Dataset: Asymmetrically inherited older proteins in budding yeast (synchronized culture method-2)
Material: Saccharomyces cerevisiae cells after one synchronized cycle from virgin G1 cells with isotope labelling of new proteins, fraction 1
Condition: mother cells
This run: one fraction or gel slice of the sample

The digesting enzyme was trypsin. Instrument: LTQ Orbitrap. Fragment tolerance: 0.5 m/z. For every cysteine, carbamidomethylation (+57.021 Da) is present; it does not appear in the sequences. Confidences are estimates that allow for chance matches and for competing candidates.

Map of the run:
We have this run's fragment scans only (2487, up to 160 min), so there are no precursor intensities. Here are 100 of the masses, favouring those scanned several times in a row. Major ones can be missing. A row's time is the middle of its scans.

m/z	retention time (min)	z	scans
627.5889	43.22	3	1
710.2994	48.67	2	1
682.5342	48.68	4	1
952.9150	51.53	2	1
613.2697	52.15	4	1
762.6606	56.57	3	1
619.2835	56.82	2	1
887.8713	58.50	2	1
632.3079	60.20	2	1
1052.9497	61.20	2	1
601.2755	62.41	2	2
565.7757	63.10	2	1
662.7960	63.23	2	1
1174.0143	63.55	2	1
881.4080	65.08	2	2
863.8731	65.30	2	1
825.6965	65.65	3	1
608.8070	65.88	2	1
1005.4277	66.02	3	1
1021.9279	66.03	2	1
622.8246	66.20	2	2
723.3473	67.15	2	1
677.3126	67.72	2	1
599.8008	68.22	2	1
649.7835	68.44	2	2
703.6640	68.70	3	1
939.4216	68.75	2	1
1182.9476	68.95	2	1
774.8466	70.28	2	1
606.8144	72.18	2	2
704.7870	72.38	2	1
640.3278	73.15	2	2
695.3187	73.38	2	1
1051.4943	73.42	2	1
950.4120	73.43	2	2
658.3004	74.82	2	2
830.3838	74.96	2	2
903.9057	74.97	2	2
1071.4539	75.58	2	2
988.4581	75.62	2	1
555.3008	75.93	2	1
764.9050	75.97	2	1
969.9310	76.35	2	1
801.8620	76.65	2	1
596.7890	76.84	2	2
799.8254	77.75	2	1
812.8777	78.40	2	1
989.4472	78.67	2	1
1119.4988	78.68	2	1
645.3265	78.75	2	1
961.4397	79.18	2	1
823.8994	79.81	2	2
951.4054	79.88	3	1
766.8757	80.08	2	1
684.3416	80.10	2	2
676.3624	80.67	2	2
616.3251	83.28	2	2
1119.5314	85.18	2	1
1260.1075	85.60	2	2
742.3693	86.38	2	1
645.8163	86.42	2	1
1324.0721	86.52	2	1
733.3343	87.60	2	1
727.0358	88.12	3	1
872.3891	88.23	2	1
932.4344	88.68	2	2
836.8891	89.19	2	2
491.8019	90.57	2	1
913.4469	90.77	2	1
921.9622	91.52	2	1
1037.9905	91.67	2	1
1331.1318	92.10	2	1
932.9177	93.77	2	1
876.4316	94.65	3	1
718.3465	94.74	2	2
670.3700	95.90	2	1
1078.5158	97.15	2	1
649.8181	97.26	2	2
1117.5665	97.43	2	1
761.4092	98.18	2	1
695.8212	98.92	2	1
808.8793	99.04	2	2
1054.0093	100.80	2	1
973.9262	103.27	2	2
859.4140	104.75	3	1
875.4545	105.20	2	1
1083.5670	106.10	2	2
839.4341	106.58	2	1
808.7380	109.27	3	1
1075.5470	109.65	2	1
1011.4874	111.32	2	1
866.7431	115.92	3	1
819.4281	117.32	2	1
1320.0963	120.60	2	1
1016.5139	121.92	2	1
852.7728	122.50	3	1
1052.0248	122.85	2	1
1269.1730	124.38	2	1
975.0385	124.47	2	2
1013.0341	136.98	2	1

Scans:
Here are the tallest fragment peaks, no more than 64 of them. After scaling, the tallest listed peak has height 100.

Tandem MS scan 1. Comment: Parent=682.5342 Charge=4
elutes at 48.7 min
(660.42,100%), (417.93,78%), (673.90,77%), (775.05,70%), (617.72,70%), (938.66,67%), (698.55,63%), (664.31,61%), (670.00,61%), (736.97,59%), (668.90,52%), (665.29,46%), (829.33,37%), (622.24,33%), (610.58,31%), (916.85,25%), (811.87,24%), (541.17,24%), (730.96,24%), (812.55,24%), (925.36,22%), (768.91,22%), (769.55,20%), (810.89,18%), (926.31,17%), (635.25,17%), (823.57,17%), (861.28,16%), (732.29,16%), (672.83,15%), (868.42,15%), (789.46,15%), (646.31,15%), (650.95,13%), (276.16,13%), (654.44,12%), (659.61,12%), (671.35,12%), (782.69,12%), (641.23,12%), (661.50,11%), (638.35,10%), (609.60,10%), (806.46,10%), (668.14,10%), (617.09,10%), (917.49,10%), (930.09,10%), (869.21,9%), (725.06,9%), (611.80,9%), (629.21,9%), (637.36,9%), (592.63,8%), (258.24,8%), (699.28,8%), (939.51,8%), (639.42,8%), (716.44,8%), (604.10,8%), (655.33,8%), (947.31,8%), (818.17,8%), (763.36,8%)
Assigned peaks: 276.16 y(2), 417.93 y(7)²⁺, 541.17 y(14)³⁺, 604.10 y(10)²⁺, 635.25 y(5) or b(5), 641.23 y(17)³⁺, 698.55 y(19)³⁺ or b(19)³⁺, 725.06 y(12)²⁺, 732.29 b(6)-H2O, 736.97 y(20)³⁺ or b(20)³⁺, 763.36 y(6), 775.05 y(21)³⁺ or b(21)³⁺, 782.69 y(13)²⁺, 810.89 y(14)²⁺, 818.17 b(22)³⁺, 829.33 y(22)³⁺, 868.42 y(15)²⁺, 925.36 y(16)²⁺, 947.31 b(17)²⁺
Peptide: QNYNDDGANDGDIEKEDAKDDEEK
Chance of being right: 99%
Next best: none
Protein: GTPase-activating protein SAC7 (SAC7, P17121)

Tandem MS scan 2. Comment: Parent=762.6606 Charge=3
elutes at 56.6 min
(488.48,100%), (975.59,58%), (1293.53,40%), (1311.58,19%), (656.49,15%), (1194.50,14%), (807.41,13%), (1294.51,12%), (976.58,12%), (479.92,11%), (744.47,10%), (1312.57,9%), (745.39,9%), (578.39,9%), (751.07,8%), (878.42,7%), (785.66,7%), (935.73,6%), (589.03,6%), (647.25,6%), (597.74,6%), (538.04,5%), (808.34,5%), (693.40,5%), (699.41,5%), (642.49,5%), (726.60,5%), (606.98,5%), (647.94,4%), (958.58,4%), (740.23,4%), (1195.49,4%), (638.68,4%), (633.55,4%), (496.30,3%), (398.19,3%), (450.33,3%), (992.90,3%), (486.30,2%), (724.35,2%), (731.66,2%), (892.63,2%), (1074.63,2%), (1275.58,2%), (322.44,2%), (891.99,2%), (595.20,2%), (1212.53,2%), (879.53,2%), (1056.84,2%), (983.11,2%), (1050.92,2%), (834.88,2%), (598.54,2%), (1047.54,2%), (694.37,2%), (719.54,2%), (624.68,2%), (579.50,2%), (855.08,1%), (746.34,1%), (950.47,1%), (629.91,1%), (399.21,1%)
Assigned peaks: 450.33 y(3), 488.48 y(8)²⁺, 578.39 y(4), 579.50 y(4) 13C, 597.74 b(11)-H2O²⁺, 606.98 b(11)²⁺, 656.49 b(12)²⁺, 693.40 y(5), 694.37 y(5) 13C, 699.41 b(7)-H2O, 785.66 y(13)²⁺, 807.41 y(6), 808.34 y(6) 13C, 878.42 y(7), 879.53 y(7) 13C, 891.99 y(15)²⁺, 935.73 y(16)²⁺, 958.58 y(8)-NH3, 975.59 y(8), 976.58 y(8) 13C, 992.90 y(17)²⁺, 1074.63 y(9), 1194.50 b(11)-H2O, 1212.53 b(11), 1293.53 b(12)-H2O, 1294.51 b(12)-H2O 13C, 1311.58 b(12), 1312.57 b(12) 13C
Peptide: EGDDSNVNHEDVPANDQQFR
Chance of being right: 99%
Next best: none
Protein: MAP-homologous protein 1 (MHP1, P43638)

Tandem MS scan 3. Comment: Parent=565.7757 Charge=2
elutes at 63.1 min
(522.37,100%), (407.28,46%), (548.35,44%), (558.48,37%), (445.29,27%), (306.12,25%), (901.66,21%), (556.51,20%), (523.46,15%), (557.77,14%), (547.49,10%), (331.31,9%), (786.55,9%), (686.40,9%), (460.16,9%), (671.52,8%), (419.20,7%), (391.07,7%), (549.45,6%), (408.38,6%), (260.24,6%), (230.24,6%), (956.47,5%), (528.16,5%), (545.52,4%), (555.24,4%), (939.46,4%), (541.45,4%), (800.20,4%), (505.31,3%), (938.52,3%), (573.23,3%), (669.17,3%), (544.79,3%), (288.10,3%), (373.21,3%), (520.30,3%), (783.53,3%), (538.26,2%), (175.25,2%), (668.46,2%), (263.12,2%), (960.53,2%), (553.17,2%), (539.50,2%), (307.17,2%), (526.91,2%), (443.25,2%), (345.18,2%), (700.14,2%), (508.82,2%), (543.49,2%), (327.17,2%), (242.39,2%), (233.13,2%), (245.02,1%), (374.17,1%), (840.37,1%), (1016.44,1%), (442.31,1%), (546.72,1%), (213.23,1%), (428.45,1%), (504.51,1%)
Assigned peaks: 175.25 y(1), 230.24 b(2), 331.31 y(3), 445.29 y(4), 460.16 b(4), 541.45 y(5)-NH3, 555.24 b(5)-H2O, 558.48 y(5), 573.23 b(5), 668.46 b(6)-H2O, 671.52 y(6), 686.40 b(6), 783.53 b(7)-NH3, 786.55 y(7), 901.66 y(8), 938.52 b(9)-H2O, 939.46 b(9)-NH3, 956.47 b(9)
Peptide: NDDDIINGVR
Chance of being right: 99%
Next best: none
Protein: Vacuolar protein 8 (VAC8, P39968)

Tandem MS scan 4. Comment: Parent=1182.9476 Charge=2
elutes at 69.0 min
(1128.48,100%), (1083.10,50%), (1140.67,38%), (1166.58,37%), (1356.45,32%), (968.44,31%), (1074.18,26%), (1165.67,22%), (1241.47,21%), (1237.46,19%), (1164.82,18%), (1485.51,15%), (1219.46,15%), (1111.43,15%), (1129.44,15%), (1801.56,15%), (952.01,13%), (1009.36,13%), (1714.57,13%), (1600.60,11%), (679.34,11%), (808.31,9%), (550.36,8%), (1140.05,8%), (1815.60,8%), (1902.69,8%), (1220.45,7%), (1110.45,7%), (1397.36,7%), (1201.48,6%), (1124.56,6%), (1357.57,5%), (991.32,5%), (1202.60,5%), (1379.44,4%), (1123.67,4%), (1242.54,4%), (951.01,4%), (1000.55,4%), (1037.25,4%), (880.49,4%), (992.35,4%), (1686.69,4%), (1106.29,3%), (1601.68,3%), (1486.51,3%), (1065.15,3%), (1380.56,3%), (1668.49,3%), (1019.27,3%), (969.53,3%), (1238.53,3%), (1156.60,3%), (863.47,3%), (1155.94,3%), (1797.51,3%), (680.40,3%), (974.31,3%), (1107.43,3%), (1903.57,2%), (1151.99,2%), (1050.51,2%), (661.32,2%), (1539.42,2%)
Assigned peaks: 550.36 y(4), 661.32 y(5)-H2O, 679.34 y(5), 680.40 y(5) 13C, 808.31 y(6), 863.47 b(8)-NH3, 880.49 b(8), 952.01 y(15)²⁺, 968.44 y(7), 969.53 y(7) 13C, 991.32 b(9)-H2O, 1009.36 b(9), 1083.10 y(17)²⁺, 1106.29 b(10)-H2O, 1110.45 y(8)-H2O, 1111.43 y(8)-NH3, 1124.56 b(10), 1128.48 y(8), 1129.44 y(8) 13C, 1219.46 b(11)-H2O, 1237.46 b(11), 1238.53 b(11) 13C, 1241.47 y(9), 1242.54 y(9) 13C, 1356.45 y(10), 1357.57 y(10) 13C, 1379.44 b(12)-H2O, 1397.36 b(12), 1485.51 y(11), 1486.51 y(11) 13C, 1539.42 b(13)-H2O, 1600.60 y(12), 1601.68 y(12) 13C, 1668.49 b(14)-H2O, 1686.69 b(14), 1714.57 y(13), 1797.51 b(15)-H2O, 1801.56 y(14), 1815.60 b(15), 1902.69 y(15), 1903.57 y(15) 13C
Peptide: TVFDTSNDEDICCEECQDK
Chance of being right: 99%
Next best: none
Protein: Putative ATP-dependent RNA helicase ECM32 (ECM32, P32644)

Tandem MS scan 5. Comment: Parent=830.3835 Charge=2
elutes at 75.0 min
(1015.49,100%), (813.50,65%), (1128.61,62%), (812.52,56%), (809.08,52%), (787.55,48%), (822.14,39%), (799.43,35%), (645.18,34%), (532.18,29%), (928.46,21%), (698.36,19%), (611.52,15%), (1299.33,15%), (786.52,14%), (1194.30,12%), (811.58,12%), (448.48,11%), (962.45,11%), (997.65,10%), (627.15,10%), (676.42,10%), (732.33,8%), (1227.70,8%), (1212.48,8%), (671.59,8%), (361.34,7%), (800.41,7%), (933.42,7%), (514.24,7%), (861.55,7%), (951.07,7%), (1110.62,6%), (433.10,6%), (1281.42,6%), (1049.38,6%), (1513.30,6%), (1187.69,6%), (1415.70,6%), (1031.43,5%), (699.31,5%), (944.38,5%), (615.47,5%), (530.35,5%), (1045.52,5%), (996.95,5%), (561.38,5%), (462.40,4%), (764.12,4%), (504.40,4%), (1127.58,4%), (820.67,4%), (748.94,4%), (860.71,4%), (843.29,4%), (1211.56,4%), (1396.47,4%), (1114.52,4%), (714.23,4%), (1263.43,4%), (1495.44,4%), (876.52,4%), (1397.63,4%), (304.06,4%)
Assigned peaks: 361.34 y(3), 433.10 b(4), 448.48 y(4), 514.24 b(5)-H2O, 532.18 b(5), 611.52 y(5), 627.15 b(6)-H2O, 645.18 b(6), 698.36 y(6), 699.31 y(6) 13C, 714.23 b(7)-H2O, 732.33 b(7), 799.43 y(7), 800.41 y(7) 13C, 843.29 b(8)-H2O, 928.46 y(8), 944.38 b(9)-H2O, 962.45 b(9), 1015.49 y(9), 1031.43 b(10)-H2O, 1049.38 b(10), 1110.62 y(10)-H2O, 1128.61 y(10), 1212.48 b(11), 1227.70 y(11), 1281.42 b(12)-H2O
Peptide: DSDDVISETSYSTLK
Chance of being right: 99%
Next best: none
Protein: Tricalbin-3 (TCB3, Q03640)

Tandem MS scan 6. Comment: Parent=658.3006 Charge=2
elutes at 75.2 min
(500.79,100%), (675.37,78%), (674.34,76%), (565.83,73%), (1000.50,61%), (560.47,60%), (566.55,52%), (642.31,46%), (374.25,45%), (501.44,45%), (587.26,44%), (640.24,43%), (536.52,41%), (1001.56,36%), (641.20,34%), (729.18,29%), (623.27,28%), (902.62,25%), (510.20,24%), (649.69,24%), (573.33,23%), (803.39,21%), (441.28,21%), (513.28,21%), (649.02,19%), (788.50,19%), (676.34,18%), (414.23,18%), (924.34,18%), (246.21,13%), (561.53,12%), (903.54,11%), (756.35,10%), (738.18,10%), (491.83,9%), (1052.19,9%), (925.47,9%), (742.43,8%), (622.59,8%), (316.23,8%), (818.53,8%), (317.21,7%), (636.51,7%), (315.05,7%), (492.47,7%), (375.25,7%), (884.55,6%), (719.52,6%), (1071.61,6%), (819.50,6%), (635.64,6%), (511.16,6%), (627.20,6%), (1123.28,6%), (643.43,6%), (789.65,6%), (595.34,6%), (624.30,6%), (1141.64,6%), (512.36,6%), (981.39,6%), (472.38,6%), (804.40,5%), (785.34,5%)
Assigned peaks: 246.21 y(2), 316.23 b(3), 317.21 y(3), 374.25 y(4), 375.25 y(4) 13C, 491.83 y(9)-H2O²⁺, 500.79 y(9)²⁺, 510.20 b(5)-H2O, 536.52 y(10)²⁺, 560.47 y(5), 561.53 y(5) 13C, 623.27 b(6)-H2O, 675.37 y(6), 676.34 y(6) 13C, 756.35 b(7), 788.50 y(7), 789.65 y(7) 13C, 924.34 b(8)-H2O, 925.47 b(8)-H2O 13C, 981.39 b(9)-H2O, 1000.50 y(9), 1001.56 y(9) 13C, 1071.61 y(10), 1141.64 b(11)
Peptide: EDAPDLDWGAAR
Chance of being right: 99%
Next best: none
Protein: Eukaryotic translation initiation factor 4B (TIF3, P34167)

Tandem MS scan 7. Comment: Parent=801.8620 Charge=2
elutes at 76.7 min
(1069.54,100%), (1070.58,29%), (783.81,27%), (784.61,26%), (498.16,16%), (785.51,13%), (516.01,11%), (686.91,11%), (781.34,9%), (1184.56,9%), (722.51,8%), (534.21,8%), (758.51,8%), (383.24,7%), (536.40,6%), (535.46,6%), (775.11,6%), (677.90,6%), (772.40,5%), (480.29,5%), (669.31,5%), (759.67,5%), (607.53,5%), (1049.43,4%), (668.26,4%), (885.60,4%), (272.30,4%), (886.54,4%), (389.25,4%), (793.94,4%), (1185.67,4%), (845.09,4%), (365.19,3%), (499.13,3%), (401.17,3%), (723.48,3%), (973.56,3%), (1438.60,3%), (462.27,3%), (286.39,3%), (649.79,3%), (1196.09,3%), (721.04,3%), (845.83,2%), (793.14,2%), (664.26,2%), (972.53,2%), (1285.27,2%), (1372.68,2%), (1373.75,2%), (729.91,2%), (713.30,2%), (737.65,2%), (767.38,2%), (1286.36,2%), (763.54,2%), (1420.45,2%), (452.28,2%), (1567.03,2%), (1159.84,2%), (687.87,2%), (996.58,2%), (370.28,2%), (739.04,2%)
Assigned peaks: 389.25 y(3), 401.17 b(4)-H2O, 534.21 b(5), 536.40 y(4), 607.53 y(5), 677.90 y(12)-H2O²⁺, 686.91 y(12)²⁺, 722.51 y(6), 723.48 y(6) 13C, 793.14 parent-H2O²⁺, 885.60 y(7), 972.53 y(8), 1049.43 b(10)-H2O, 1069.54 y(9), 1070.58 y(9) 13C, 1184.56 y(10), 1185.67 y(10) 13C, 1372.68 y(12), 1373.75 y(12) 13C, 1438.60 b(13)-H2O
Peptide: ETSTDPSYDAFLEK
Chance of being right: 99%
Next best: none
Protein: Cofilin (COF1, Q03048)

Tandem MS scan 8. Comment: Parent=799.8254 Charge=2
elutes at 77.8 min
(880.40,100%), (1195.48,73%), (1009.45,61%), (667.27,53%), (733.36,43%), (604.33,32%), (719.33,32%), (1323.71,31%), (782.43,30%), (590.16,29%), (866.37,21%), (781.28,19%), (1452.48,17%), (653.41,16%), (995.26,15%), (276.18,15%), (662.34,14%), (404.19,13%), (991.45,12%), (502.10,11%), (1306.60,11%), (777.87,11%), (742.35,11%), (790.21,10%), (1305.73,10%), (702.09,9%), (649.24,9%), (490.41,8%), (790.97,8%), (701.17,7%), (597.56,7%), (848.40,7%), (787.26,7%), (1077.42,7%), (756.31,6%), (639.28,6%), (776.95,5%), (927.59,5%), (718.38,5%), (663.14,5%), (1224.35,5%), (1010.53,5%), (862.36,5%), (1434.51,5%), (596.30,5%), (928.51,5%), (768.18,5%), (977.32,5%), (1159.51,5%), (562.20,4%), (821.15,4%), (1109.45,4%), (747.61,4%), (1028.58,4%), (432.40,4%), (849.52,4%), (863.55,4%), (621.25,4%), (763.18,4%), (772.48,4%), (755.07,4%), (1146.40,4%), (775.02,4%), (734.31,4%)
Assigned peaks: 276.18 y(2) or b(2), 404.19 b(3), 490.41 y(4), 562.20 a(4), 590.16 b(4), 604.33 y(5), 653.41 y(10)-H2O²⁺, 662.34 y(10)²⁺, 701.17 b(5)-H2O, 702.09 b(5)-NH3, 719.33 b(5), 733.36 y(6), 734.31 y(6) 13C, 742.35 y(11)²⁺, 848.40 b(6)-H2O, 849.52 b(6)-H2O 13C, 862.36 y(7)-H2O, 866.37 b(6), 880.40 y(7), 977.32 b(7)-H2O, 991.45 y(8)-H2O, 995.26 b(7), 1009.45 y(8), 1010.53 y(8) 13C, 1109.45 b(8), 1195.48 y(9), 1224.35 b(9), 1305.73 y(10)-H2O or b(10)-H2O, 1306.60 y(10)-NH3 or b(10)-NH3, 1323.71 y(10), 1434.51 b(11)-H2O, 1452.48 b(11)
Peptide: DCQWEFENDVEK
Chance of being right: 99%
Next best: none
Protein: Leucine aminopeptidase 2 (LAP2, Q10740)

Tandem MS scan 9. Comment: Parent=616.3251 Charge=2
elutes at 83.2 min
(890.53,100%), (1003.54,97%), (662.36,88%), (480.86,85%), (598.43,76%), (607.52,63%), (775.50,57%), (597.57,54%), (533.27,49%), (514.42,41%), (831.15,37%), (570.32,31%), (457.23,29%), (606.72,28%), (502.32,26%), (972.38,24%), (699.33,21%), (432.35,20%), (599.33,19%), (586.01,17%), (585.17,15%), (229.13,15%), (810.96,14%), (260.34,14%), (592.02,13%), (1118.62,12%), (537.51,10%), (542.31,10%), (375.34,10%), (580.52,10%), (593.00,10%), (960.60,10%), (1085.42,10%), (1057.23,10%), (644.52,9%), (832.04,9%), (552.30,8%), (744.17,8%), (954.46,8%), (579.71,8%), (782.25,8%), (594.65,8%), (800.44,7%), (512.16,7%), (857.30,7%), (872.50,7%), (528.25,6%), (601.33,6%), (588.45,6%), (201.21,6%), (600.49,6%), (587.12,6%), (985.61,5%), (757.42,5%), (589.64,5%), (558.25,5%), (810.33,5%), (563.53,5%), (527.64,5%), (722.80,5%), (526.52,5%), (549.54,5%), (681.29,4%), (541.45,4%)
Assigned peaks: 201.21 a(2), 229.13 b(2), 260.34 y(2), 375.34 y(3), 432.35 y(4), 457.23 b(4), 502.32 y(9)²⁺, 533.27 y(5), 542.31 a(5), 552.30 b(5)-H2O, 570.32 b(5), 607.52 parent-H2O²⁺, 662.36 y(6), 681.29 b(6)-H2O, 699.33 b(6), 757.42 y(7)-H2O, 775.50 y(7), 800.44 b(7), 857.30 b(8), 872.50 y(8)-H2O, 890.53 y(8), 954.46 b(9)-H2O, 972.38 b(9), 985.61 y(9)-H2O, 1003.54 y(9), 1085.42 b(10), 1118.62 y(10)
Peptide: LDIDLETGDLK
Chance of being right: 99%
Next best: none
Protein: WD repeat-containing protein JIP5 (JIP5, Q06214)

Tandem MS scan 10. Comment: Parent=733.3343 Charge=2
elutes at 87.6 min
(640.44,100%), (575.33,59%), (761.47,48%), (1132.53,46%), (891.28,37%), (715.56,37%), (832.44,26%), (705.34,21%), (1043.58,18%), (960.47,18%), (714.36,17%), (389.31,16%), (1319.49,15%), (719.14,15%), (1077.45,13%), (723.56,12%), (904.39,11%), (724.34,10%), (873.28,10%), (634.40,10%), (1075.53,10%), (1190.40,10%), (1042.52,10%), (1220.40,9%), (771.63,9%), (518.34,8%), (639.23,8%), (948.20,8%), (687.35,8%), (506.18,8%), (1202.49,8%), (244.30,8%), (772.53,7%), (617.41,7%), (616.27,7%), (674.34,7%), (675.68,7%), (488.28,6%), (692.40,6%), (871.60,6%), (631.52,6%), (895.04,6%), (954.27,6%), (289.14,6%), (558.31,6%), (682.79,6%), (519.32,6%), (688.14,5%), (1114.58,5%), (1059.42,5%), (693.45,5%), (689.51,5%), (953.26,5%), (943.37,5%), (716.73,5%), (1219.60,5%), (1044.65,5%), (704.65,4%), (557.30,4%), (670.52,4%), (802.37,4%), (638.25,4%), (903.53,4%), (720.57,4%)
Assigned peaks: 389.31 y(3), 488.28 b(5)-H2O, 506.18 b(5), 518.34 y(4), 557.30 y(5)-H2O, 558.31 y(5)-NH3, 575.33 y(5), 616.27 b(6)-H2O, 634.40 b(6), 640.44 y(11)²⁺, 687.35 b(7)-H2O, 705.34 b(7), 761.47 y(6), 832.44 y(7), 873.28 b(8)-H2O, 891.28 b(8), 943.37 y(8)-NH3, 960.47 y(8), 1059.42 b(10)-H2O, 1075.53 y(9), 1077.45 b(10), 1114.58 y(10)-H2O, 1132.53 y(10), 1190.40 b(11), 1319.49 b(12)
Peptide: DAFGDQAWGELEK
Chance of being right: 99%
Next best: none
Protein: Glyoxylate reductase 1 (GOR1, P53839)

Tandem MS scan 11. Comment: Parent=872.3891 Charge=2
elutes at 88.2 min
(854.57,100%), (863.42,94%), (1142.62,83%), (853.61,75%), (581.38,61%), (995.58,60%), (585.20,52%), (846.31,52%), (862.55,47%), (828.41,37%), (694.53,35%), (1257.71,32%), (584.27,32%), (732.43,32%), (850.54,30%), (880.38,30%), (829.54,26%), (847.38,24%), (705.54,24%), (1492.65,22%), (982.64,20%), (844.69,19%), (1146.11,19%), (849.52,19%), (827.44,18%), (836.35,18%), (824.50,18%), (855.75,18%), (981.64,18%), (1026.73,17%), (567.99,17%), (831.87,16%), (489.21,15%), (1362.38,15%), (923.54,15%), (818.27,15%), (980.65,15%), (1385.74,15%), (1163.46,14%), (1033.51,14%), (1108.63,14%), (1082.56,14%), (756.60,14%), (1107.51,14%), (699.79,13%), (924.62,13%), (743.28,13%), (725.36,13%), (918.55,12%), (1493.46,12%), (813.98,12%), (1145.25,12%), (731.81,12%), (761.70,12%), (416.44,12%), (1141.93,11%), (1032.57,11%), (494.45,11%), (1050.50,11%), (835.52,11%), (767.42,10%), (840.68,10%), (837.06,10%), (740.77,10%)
Assigned peaks: 494.45 y(4), 581.38 y(5), 584.27 b(5)-H2O, 585.20 b(5)-NH3, 694.53 y(6), 836.35 a(7), 846.31 b(7)-H2O, 863.42 parent-H2O²⁺, 995.58 y(9), 1050.50 b(9), 1142.62 y(10), 1163.46 b(10), 1257.71 y(11), 1385.74 y(12), 1492.65 b(13)-H2O, 1493.46 b(13)-H2O 13C
Peptide: QDDQDFDGEISFISK
Chance of being right: 99%
Next best: none
Protein: NADH-cytochrome b5 reductase 2 (MCR1, P36060)

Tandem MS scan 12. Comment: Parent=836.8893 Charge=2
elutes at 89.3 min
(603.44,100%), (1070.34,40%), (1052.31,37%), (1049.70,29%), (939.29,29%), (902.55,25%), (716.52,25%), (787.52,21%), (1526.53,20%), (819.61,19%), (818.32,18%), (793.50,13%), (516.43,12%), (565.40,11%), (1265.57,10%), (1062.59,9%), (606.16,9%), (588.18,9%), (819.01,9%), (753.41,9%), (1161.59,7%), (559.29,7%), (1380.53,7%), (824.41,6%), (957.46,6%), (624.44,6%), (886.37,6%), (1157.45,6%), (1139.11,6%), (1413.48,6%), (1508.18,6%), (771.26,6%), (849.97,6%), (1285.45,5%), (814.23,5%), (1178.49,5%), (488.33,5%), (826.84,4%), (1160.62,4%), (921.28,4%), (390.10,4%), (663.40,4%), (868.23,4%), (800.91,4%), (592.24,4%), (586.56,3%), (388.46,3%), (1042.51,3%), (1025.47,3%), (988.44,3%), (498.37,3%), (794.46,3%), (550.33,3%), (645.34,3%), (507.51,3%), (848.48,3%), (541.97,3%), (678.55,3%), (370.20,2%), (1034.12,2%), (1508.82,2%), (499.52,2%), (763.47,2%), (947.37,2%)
Assigned peaks: 370.20 y(3)-H2O, 388.46 y(3), 390.10 b(3)-H2O, 498.37 y(4)-H2O, 516.43 y(4), 603.44 y(5), 606.16 b(5)-H2O, 716.52 y(6), 753.41 b(6)-H2O, 771.26 b(6), 787.52 y(7), 868.23 b(7)-H2O, 886.37 b(7), 902.55 y(8), 939.29 b(8)-H2O, 957.46 b(8), 1042.51 a(9), 1049.70 y(9), 1052.31 b(9)-H2O, 1070.34 b(9), 1157.45 b(10), 1160.62 y(10)-H2O, 1161.59 y(10)-NH3, 1265.57 y(11), 1285.45 b(11), 1413.48 b(12), 1508.82 b(13)-H2O, 1526.53 b(13)
Peptide: EYDSEFDAISQQLK
Chance of being right: 99%
Next best: none
Protein: Uncharacterized glycosyl hydrolase YBR056W (YBR056W, P38081)

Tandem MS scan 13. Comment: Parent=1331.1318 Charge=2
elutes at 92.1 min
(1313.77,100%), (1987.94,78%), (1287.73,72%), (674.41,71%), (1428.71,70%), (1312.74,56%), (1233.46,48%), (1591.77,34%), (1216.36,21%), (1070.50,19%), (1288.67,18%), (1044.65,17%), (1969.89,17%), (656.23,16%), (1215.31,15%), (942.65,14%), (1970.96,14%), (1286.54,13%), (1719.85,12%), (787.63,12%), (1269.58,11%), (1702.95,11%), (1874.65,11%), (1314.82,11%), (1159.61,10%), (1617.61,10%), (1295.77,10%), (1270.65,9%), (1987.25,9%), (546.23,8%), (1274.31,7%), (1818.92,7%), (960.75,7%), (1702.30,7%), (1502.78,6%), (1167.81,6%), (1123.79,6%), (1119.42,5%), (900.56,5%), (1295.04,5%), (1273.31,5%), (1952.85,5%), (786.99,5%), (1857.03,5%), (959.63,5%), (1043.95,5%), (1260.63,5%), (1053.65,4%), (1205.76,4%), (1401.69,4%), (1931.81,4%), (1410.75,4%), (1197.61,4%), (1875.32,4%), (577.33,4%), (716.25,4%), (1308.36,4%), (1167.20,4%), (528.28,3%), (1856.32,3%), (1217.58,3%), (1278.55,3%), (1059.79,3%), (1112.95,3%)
Assigned peaks: 577.33 y(5), 656.23 y(6)-H2O, 674.41 y(6), 787.63 y(7) or y(15)-H2O²⁺, 900.56 y(8), 942.65 b(9), 1044.65 y(10), 1053.65 b(10)-NH3, 1070.50 b(10), 1159.61 y(11), 1205.76 a(11), 1215.31 b(11)-H2O, 1216.36 b(11)-NH3, 1233.46 b(11), 1260.63 y(12), 1274.31 y(24)²⁺, 1312.74 b(12)-H2O, 1401.69 b(13), 1410.75 y(14)-H2O, 1428.71 y(14), 1502.78 b(14), 1591.77 y(15), 1617.61 b(15), 1702.95 y(16)-NH3, 1719.85 y(16), 1818.92 y(17), 1857.03 b(18)-H2O, 1874.65 b(18), 1931.81 y(18), 1969.89 b(19)-H2O, 1987.94 b(19)
Peptide: NPDVSGCLVQYPATDGSILPPDSMK
Chance of being right: 99%
Next best: none
Protein: Glycine dehydrogenase (decarboxylating), mitochondrial (GCV2, P49095)

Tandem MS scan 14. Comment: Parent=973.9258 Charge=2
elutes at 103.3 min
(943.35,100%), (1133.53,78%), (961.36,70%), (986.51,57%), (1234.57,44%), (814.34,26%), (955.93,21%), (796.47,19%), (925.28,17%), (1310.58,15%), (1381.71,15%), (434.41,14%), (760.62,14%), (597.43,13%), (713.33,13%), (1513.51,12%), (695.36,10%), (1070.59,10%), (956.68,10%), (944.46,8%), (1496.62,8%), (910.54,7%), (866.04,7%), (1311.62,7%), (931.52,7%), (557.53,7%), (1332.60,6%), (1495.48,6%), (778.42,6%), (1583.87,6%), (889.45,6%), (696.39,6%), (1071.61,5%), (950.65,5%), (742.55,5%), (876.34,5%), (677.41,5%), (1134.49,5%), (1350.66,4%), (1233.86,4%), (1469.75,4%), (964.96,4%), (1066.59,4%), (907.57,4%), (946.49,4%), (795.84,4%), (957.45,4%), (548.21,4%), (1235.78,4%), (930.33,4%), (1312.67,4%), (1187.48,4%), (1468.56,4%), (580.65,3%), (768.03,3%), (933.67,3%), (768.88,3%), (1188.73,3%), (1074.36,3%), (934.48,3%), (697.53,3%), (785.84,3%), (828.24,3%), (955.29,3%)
Assigned peaks: 434.41 y(4), 548.21 b(5)-H2O, 597.43 y(5), 695.36 b(6)-H2O, 696.39 b(6)-H2O 13C, 713.33 b(6), 760.62 y(6), 796.47 b(7)-H2O, 814.34 b(7), 866.04 y(14)²⁺, 889.45 y(7), 943.35 b(8)-H2O, 944.46 b(8)-H2O 13C, 961.36 b(8), 964.96 parent-H2O²⁺, 986.51 y(8), 1133.53 y(9), 1134.49 y(9) 13C, 1187.48 b(10), 1234.57 y(10), 1332.60 b(11)-H2O, 1350.66 b(11), 1381.71 y(11), 1496.62 y(12), 1513.51 b(12), 1583.87 y(13)
Peptide: DTFSDFTFPEYYSTAR
Chance of being right: 99%
Next best: none
Protein: Exosome complex exonuclease DIS3 (DIS3, Q08162)

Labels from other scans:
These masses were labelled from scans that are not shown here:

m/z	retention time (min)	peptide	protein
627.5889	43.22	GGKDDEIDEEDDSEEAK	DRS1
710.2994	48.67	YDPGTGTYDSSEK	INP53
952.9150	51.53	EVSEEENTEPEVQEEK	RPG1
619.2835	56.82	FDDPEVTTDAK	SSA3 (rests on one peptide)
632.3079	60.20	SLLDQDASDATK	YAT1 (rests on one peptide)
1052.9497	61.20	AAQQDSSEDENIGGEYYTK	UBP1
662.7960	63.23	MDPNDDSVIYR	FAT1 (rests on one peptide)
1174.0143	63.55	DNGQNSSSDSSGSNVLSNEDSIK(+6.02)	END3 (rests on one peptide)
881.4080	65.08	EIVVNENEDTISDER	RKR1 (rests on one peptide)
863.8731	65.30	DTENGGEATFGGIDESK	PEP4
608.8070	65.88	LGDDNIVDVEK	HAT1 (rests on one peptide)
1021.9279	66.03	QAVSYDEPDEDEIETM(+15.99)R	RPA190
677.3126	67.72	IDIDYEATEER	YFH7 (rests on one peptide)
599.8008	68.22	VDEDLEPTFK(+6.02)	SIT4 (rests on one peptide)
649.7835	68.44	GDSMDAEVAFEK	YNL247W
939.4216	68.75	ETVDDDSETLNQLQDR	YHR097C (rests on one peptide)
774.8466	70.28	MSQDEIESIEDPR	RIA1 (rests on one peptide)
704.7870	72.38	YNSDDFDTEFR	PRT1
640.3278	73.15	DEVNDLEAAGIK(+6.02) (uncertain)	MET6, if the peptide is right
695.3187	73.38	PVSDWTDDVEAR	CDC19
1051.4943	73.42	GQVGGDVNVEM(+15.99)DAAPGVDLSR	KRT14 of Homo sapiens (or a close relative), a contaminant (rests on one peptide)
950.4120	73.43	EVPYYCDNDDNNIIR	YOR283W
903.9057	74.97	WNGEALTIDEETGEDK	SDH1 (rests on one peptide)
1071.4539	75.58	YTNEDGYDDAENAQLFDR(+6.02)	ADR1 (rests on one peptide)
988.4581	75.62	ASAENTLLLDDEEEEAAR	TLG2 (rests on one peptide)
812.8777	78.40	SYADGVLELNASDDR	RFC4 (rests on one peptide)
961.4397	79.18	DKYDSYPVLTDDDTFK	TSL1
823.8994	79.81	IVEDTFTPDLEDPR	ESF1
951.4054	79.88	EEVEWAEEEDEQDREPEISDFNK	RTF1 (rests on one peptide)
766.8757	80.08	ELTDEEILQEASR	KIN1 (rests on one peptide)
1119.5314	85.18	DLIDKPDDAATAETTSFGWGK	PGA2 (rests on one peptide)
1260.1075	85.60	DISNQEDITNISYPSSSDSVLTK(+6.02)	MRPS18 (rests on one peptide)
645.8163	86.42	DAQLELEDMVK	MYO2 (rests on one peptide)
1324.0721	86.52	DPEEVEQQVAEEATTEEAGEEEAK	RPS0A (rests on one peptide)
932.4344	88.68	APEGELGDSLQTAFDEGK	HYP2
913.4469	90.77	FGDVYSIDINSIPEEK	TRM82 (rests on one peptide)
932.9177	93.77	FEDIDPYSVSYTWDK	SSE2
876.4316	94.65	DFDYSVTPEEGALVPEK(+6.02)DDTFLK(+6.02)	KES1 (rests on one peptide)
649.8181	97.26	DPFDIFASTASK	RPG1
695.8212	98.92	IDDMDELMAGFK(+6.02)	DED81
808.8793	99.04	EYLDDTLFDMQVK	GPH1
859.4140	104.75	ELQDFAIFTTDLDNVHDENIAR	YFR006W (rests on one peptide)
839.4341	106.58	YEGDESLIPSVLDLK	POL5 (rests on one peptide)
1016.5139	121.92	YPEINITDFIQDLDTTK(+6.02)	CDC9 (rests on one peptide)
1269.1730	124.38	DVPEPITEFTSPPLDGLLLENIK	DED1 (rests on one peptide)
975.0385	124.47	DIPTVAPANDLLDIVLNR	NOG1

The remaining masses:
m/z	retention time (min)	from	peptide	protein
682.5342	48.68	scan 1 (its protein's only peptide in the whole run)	QNYNDDGANDGDIEKEDAKDDEEK	SAC7 (rests on one peptide)
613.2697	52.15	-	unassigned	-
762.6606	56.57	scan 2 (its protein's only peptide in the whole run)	EGDDSNVNHEDVPANDQQFR	MHP1 (rests on one peptide)
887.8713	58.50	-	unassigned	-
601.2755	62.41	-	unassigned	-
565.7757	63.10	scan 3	NDDDIINGVR	VAC8
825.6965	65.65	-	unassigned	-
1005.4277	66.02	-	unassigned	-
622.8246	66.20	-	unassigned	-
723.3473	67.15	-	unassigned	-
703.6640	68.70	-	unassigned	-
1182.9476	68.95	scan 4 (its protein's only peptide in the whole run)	TVFDTSNDEDICCEECQDK	ECM32 (rests on one peptide)
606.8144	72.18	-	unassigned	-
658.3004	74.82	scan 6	EDAPDLDWGAAR	TIF3
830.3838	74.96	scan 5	DSDDVISETSYSTLK	TCB3
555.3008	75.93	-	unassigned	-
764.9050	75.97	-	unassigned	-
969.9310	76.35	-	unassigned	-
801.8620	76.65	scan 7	ETSTDPSYDAFLEK	COF1
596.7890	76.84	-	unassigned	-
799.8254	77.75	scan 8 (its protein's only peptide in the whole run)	DCQWEFENDVEK	LAP2 (rests on one peptide)
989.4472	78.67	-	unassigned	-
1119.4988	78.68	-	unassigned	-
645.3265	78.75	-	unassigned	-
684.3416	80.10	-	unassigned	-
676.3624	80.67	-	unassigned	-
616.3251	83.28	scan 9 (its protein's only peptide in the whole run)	LDIDLETGDLK	JIP5 (rests on one peptide)
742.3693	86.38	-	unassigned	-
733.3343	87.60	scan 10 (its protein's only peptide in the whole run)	DAFGDQAWGELEK	GOR1 (rests on one peptide)
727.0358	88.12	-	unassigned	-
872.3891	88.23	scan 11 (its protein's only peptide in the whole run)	QDDQDFDGEISFISK	MCR1 (rests on one peptide)
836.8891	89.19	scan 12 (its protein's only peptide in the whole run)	EYDSEFDAISQQLK	YBR056W (rests on one peptide)
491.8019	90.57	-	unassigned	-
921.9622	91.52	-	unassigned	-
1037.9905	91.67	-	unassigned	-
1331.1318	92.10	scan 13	NPDVSGCLVQYPATDGSILPPDSMK	GCV2
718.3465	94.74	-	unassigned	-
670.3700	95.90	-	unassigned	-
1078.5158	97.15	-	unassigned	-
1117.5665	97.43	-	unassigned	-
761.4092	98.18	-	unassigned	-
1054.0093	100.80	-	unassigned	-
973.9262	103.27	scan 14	DTFSDFTFPEYYSTAR	DIS3
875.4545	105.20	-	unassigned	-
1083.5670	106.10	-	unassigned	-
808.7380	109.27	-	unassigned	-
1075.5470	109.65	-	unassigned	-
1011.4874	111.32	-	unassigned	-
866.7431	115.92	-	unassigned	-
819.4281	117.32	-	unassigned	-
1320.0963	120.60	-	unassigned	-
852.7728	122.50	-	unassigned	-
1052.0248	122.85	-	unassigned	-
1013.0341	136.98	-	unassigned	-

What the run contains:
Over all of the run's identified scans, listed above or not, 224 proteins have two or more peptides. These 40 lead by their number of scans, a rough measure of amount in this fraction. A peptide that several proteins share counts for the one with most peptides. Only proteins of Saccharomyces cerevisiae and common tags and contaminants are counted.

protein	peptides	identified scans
Enolase 2 (ENO2, P00925) (or a close relative)	3	38
Pyruvate kinase 1 (CDC19, P00549)	4	37
Small ribosomal subunit protein uS4B (RPS9B, P05755)	2	21
Phosphoglycerate kinase (PGK1, P00560)	5	13
ATP-dependent molecular chaperone HSC82 (HSC82, P15108)	6	11
Elongation factor 2 (EFT1, P32324)	2	11
Eukaryotic initiation factor 4F subunit p150 (TIF4631, P39935)	6	8
Isoleucine--tRNA ligase, cytoplasmic (ILS1, P09436)	6	8
Asparagine--tRNA ligase, cytoplasmic (DED81, P38707)	4	8
Eukaryotic translation initiation factor 5A-1 (HYP2, P23301)	2	8
Chitin biosynthesis protein CHS5 (CHS5, Q12114)	5	6
Fatty acid synthase subunit alpha (FAS2, P19097)	5	6
Glycogen phosphorylase (GPH1, P06738)	5	6
Transcription elongation factor SPT5 (SPT5, P27692)	5	6
Acetyl-CoA carboxylase (ACC1, Q00955)	4	6
Ribosome-associated molecular chaperone SSB2 (SSB2, P40150) (or a close relative)	4	6
Stress protein DDR48 (DDR48, P18899)	4	6
Tricalbin-3 (TCB3, Q03640)	4	6
Plasma membrane ATPase 1 (PMA1, P05030)	3	6
Small ribosomal subunit protein RACK1 (ASC1, P38011)	2	6
Periodic tryptophan protein 1 (PWP1, P21304)	4	5
Zuotin (ZUO1, P32527)	4	5
ATP-dependent 6-phosphofructokinase subunit alpha (PFK1, P16861)	4	5
Vacuolar transporter chaperone 3 complex subunit 3 (VTC3, Q02725)	4	5
Transcription elongation factor SPT6 (SPT6, P23615)	4	5
Phosphoribosylformylglycinamidine synthase (ADE6, P38972)	4	5
ADP-ribosylation factor guanine nucleotide-exchange factor SEC7 (SEC7, P11075)	4	5
Pre-rRNA-processing protein ESF1 (ESF1, Q06344)	3	5
Phosphoglucomutase 2 (PGM2, P37012)	3	5
Ribonucleoside-diphosphate reductase large chain 1 (RNR1, P21524)	3	5
Mitochondrial distribution and morphology protein 38 (MDM38, Q08179)	3	5
Ribosome-interacting GTPase 2 (RBG2, P53295)	3	5
Cell division control protein 48 (CDC48, P25694)	3	5
1,3-beta-glucan synthase component FKS1 (FKS1, P38631)	3	5
Small ribosomal subunit protein uS11A (RPS14A, P06367) (or a close relative)	2	5
Peroxiredoxin TSA1 (TSA1, P34760)	2	5
Magnesium-activated aldehyde dehydrogenase, cytosolic (ALD6, P54115)	2	5
ABC transporter ATP-binding protein ARB1 (ARB1, P40024)	2	5
Suppressor protein STM1 (STM1, P39015)	2	5
UBX domain-containing protein 1 (SHP1, P34223)	4	4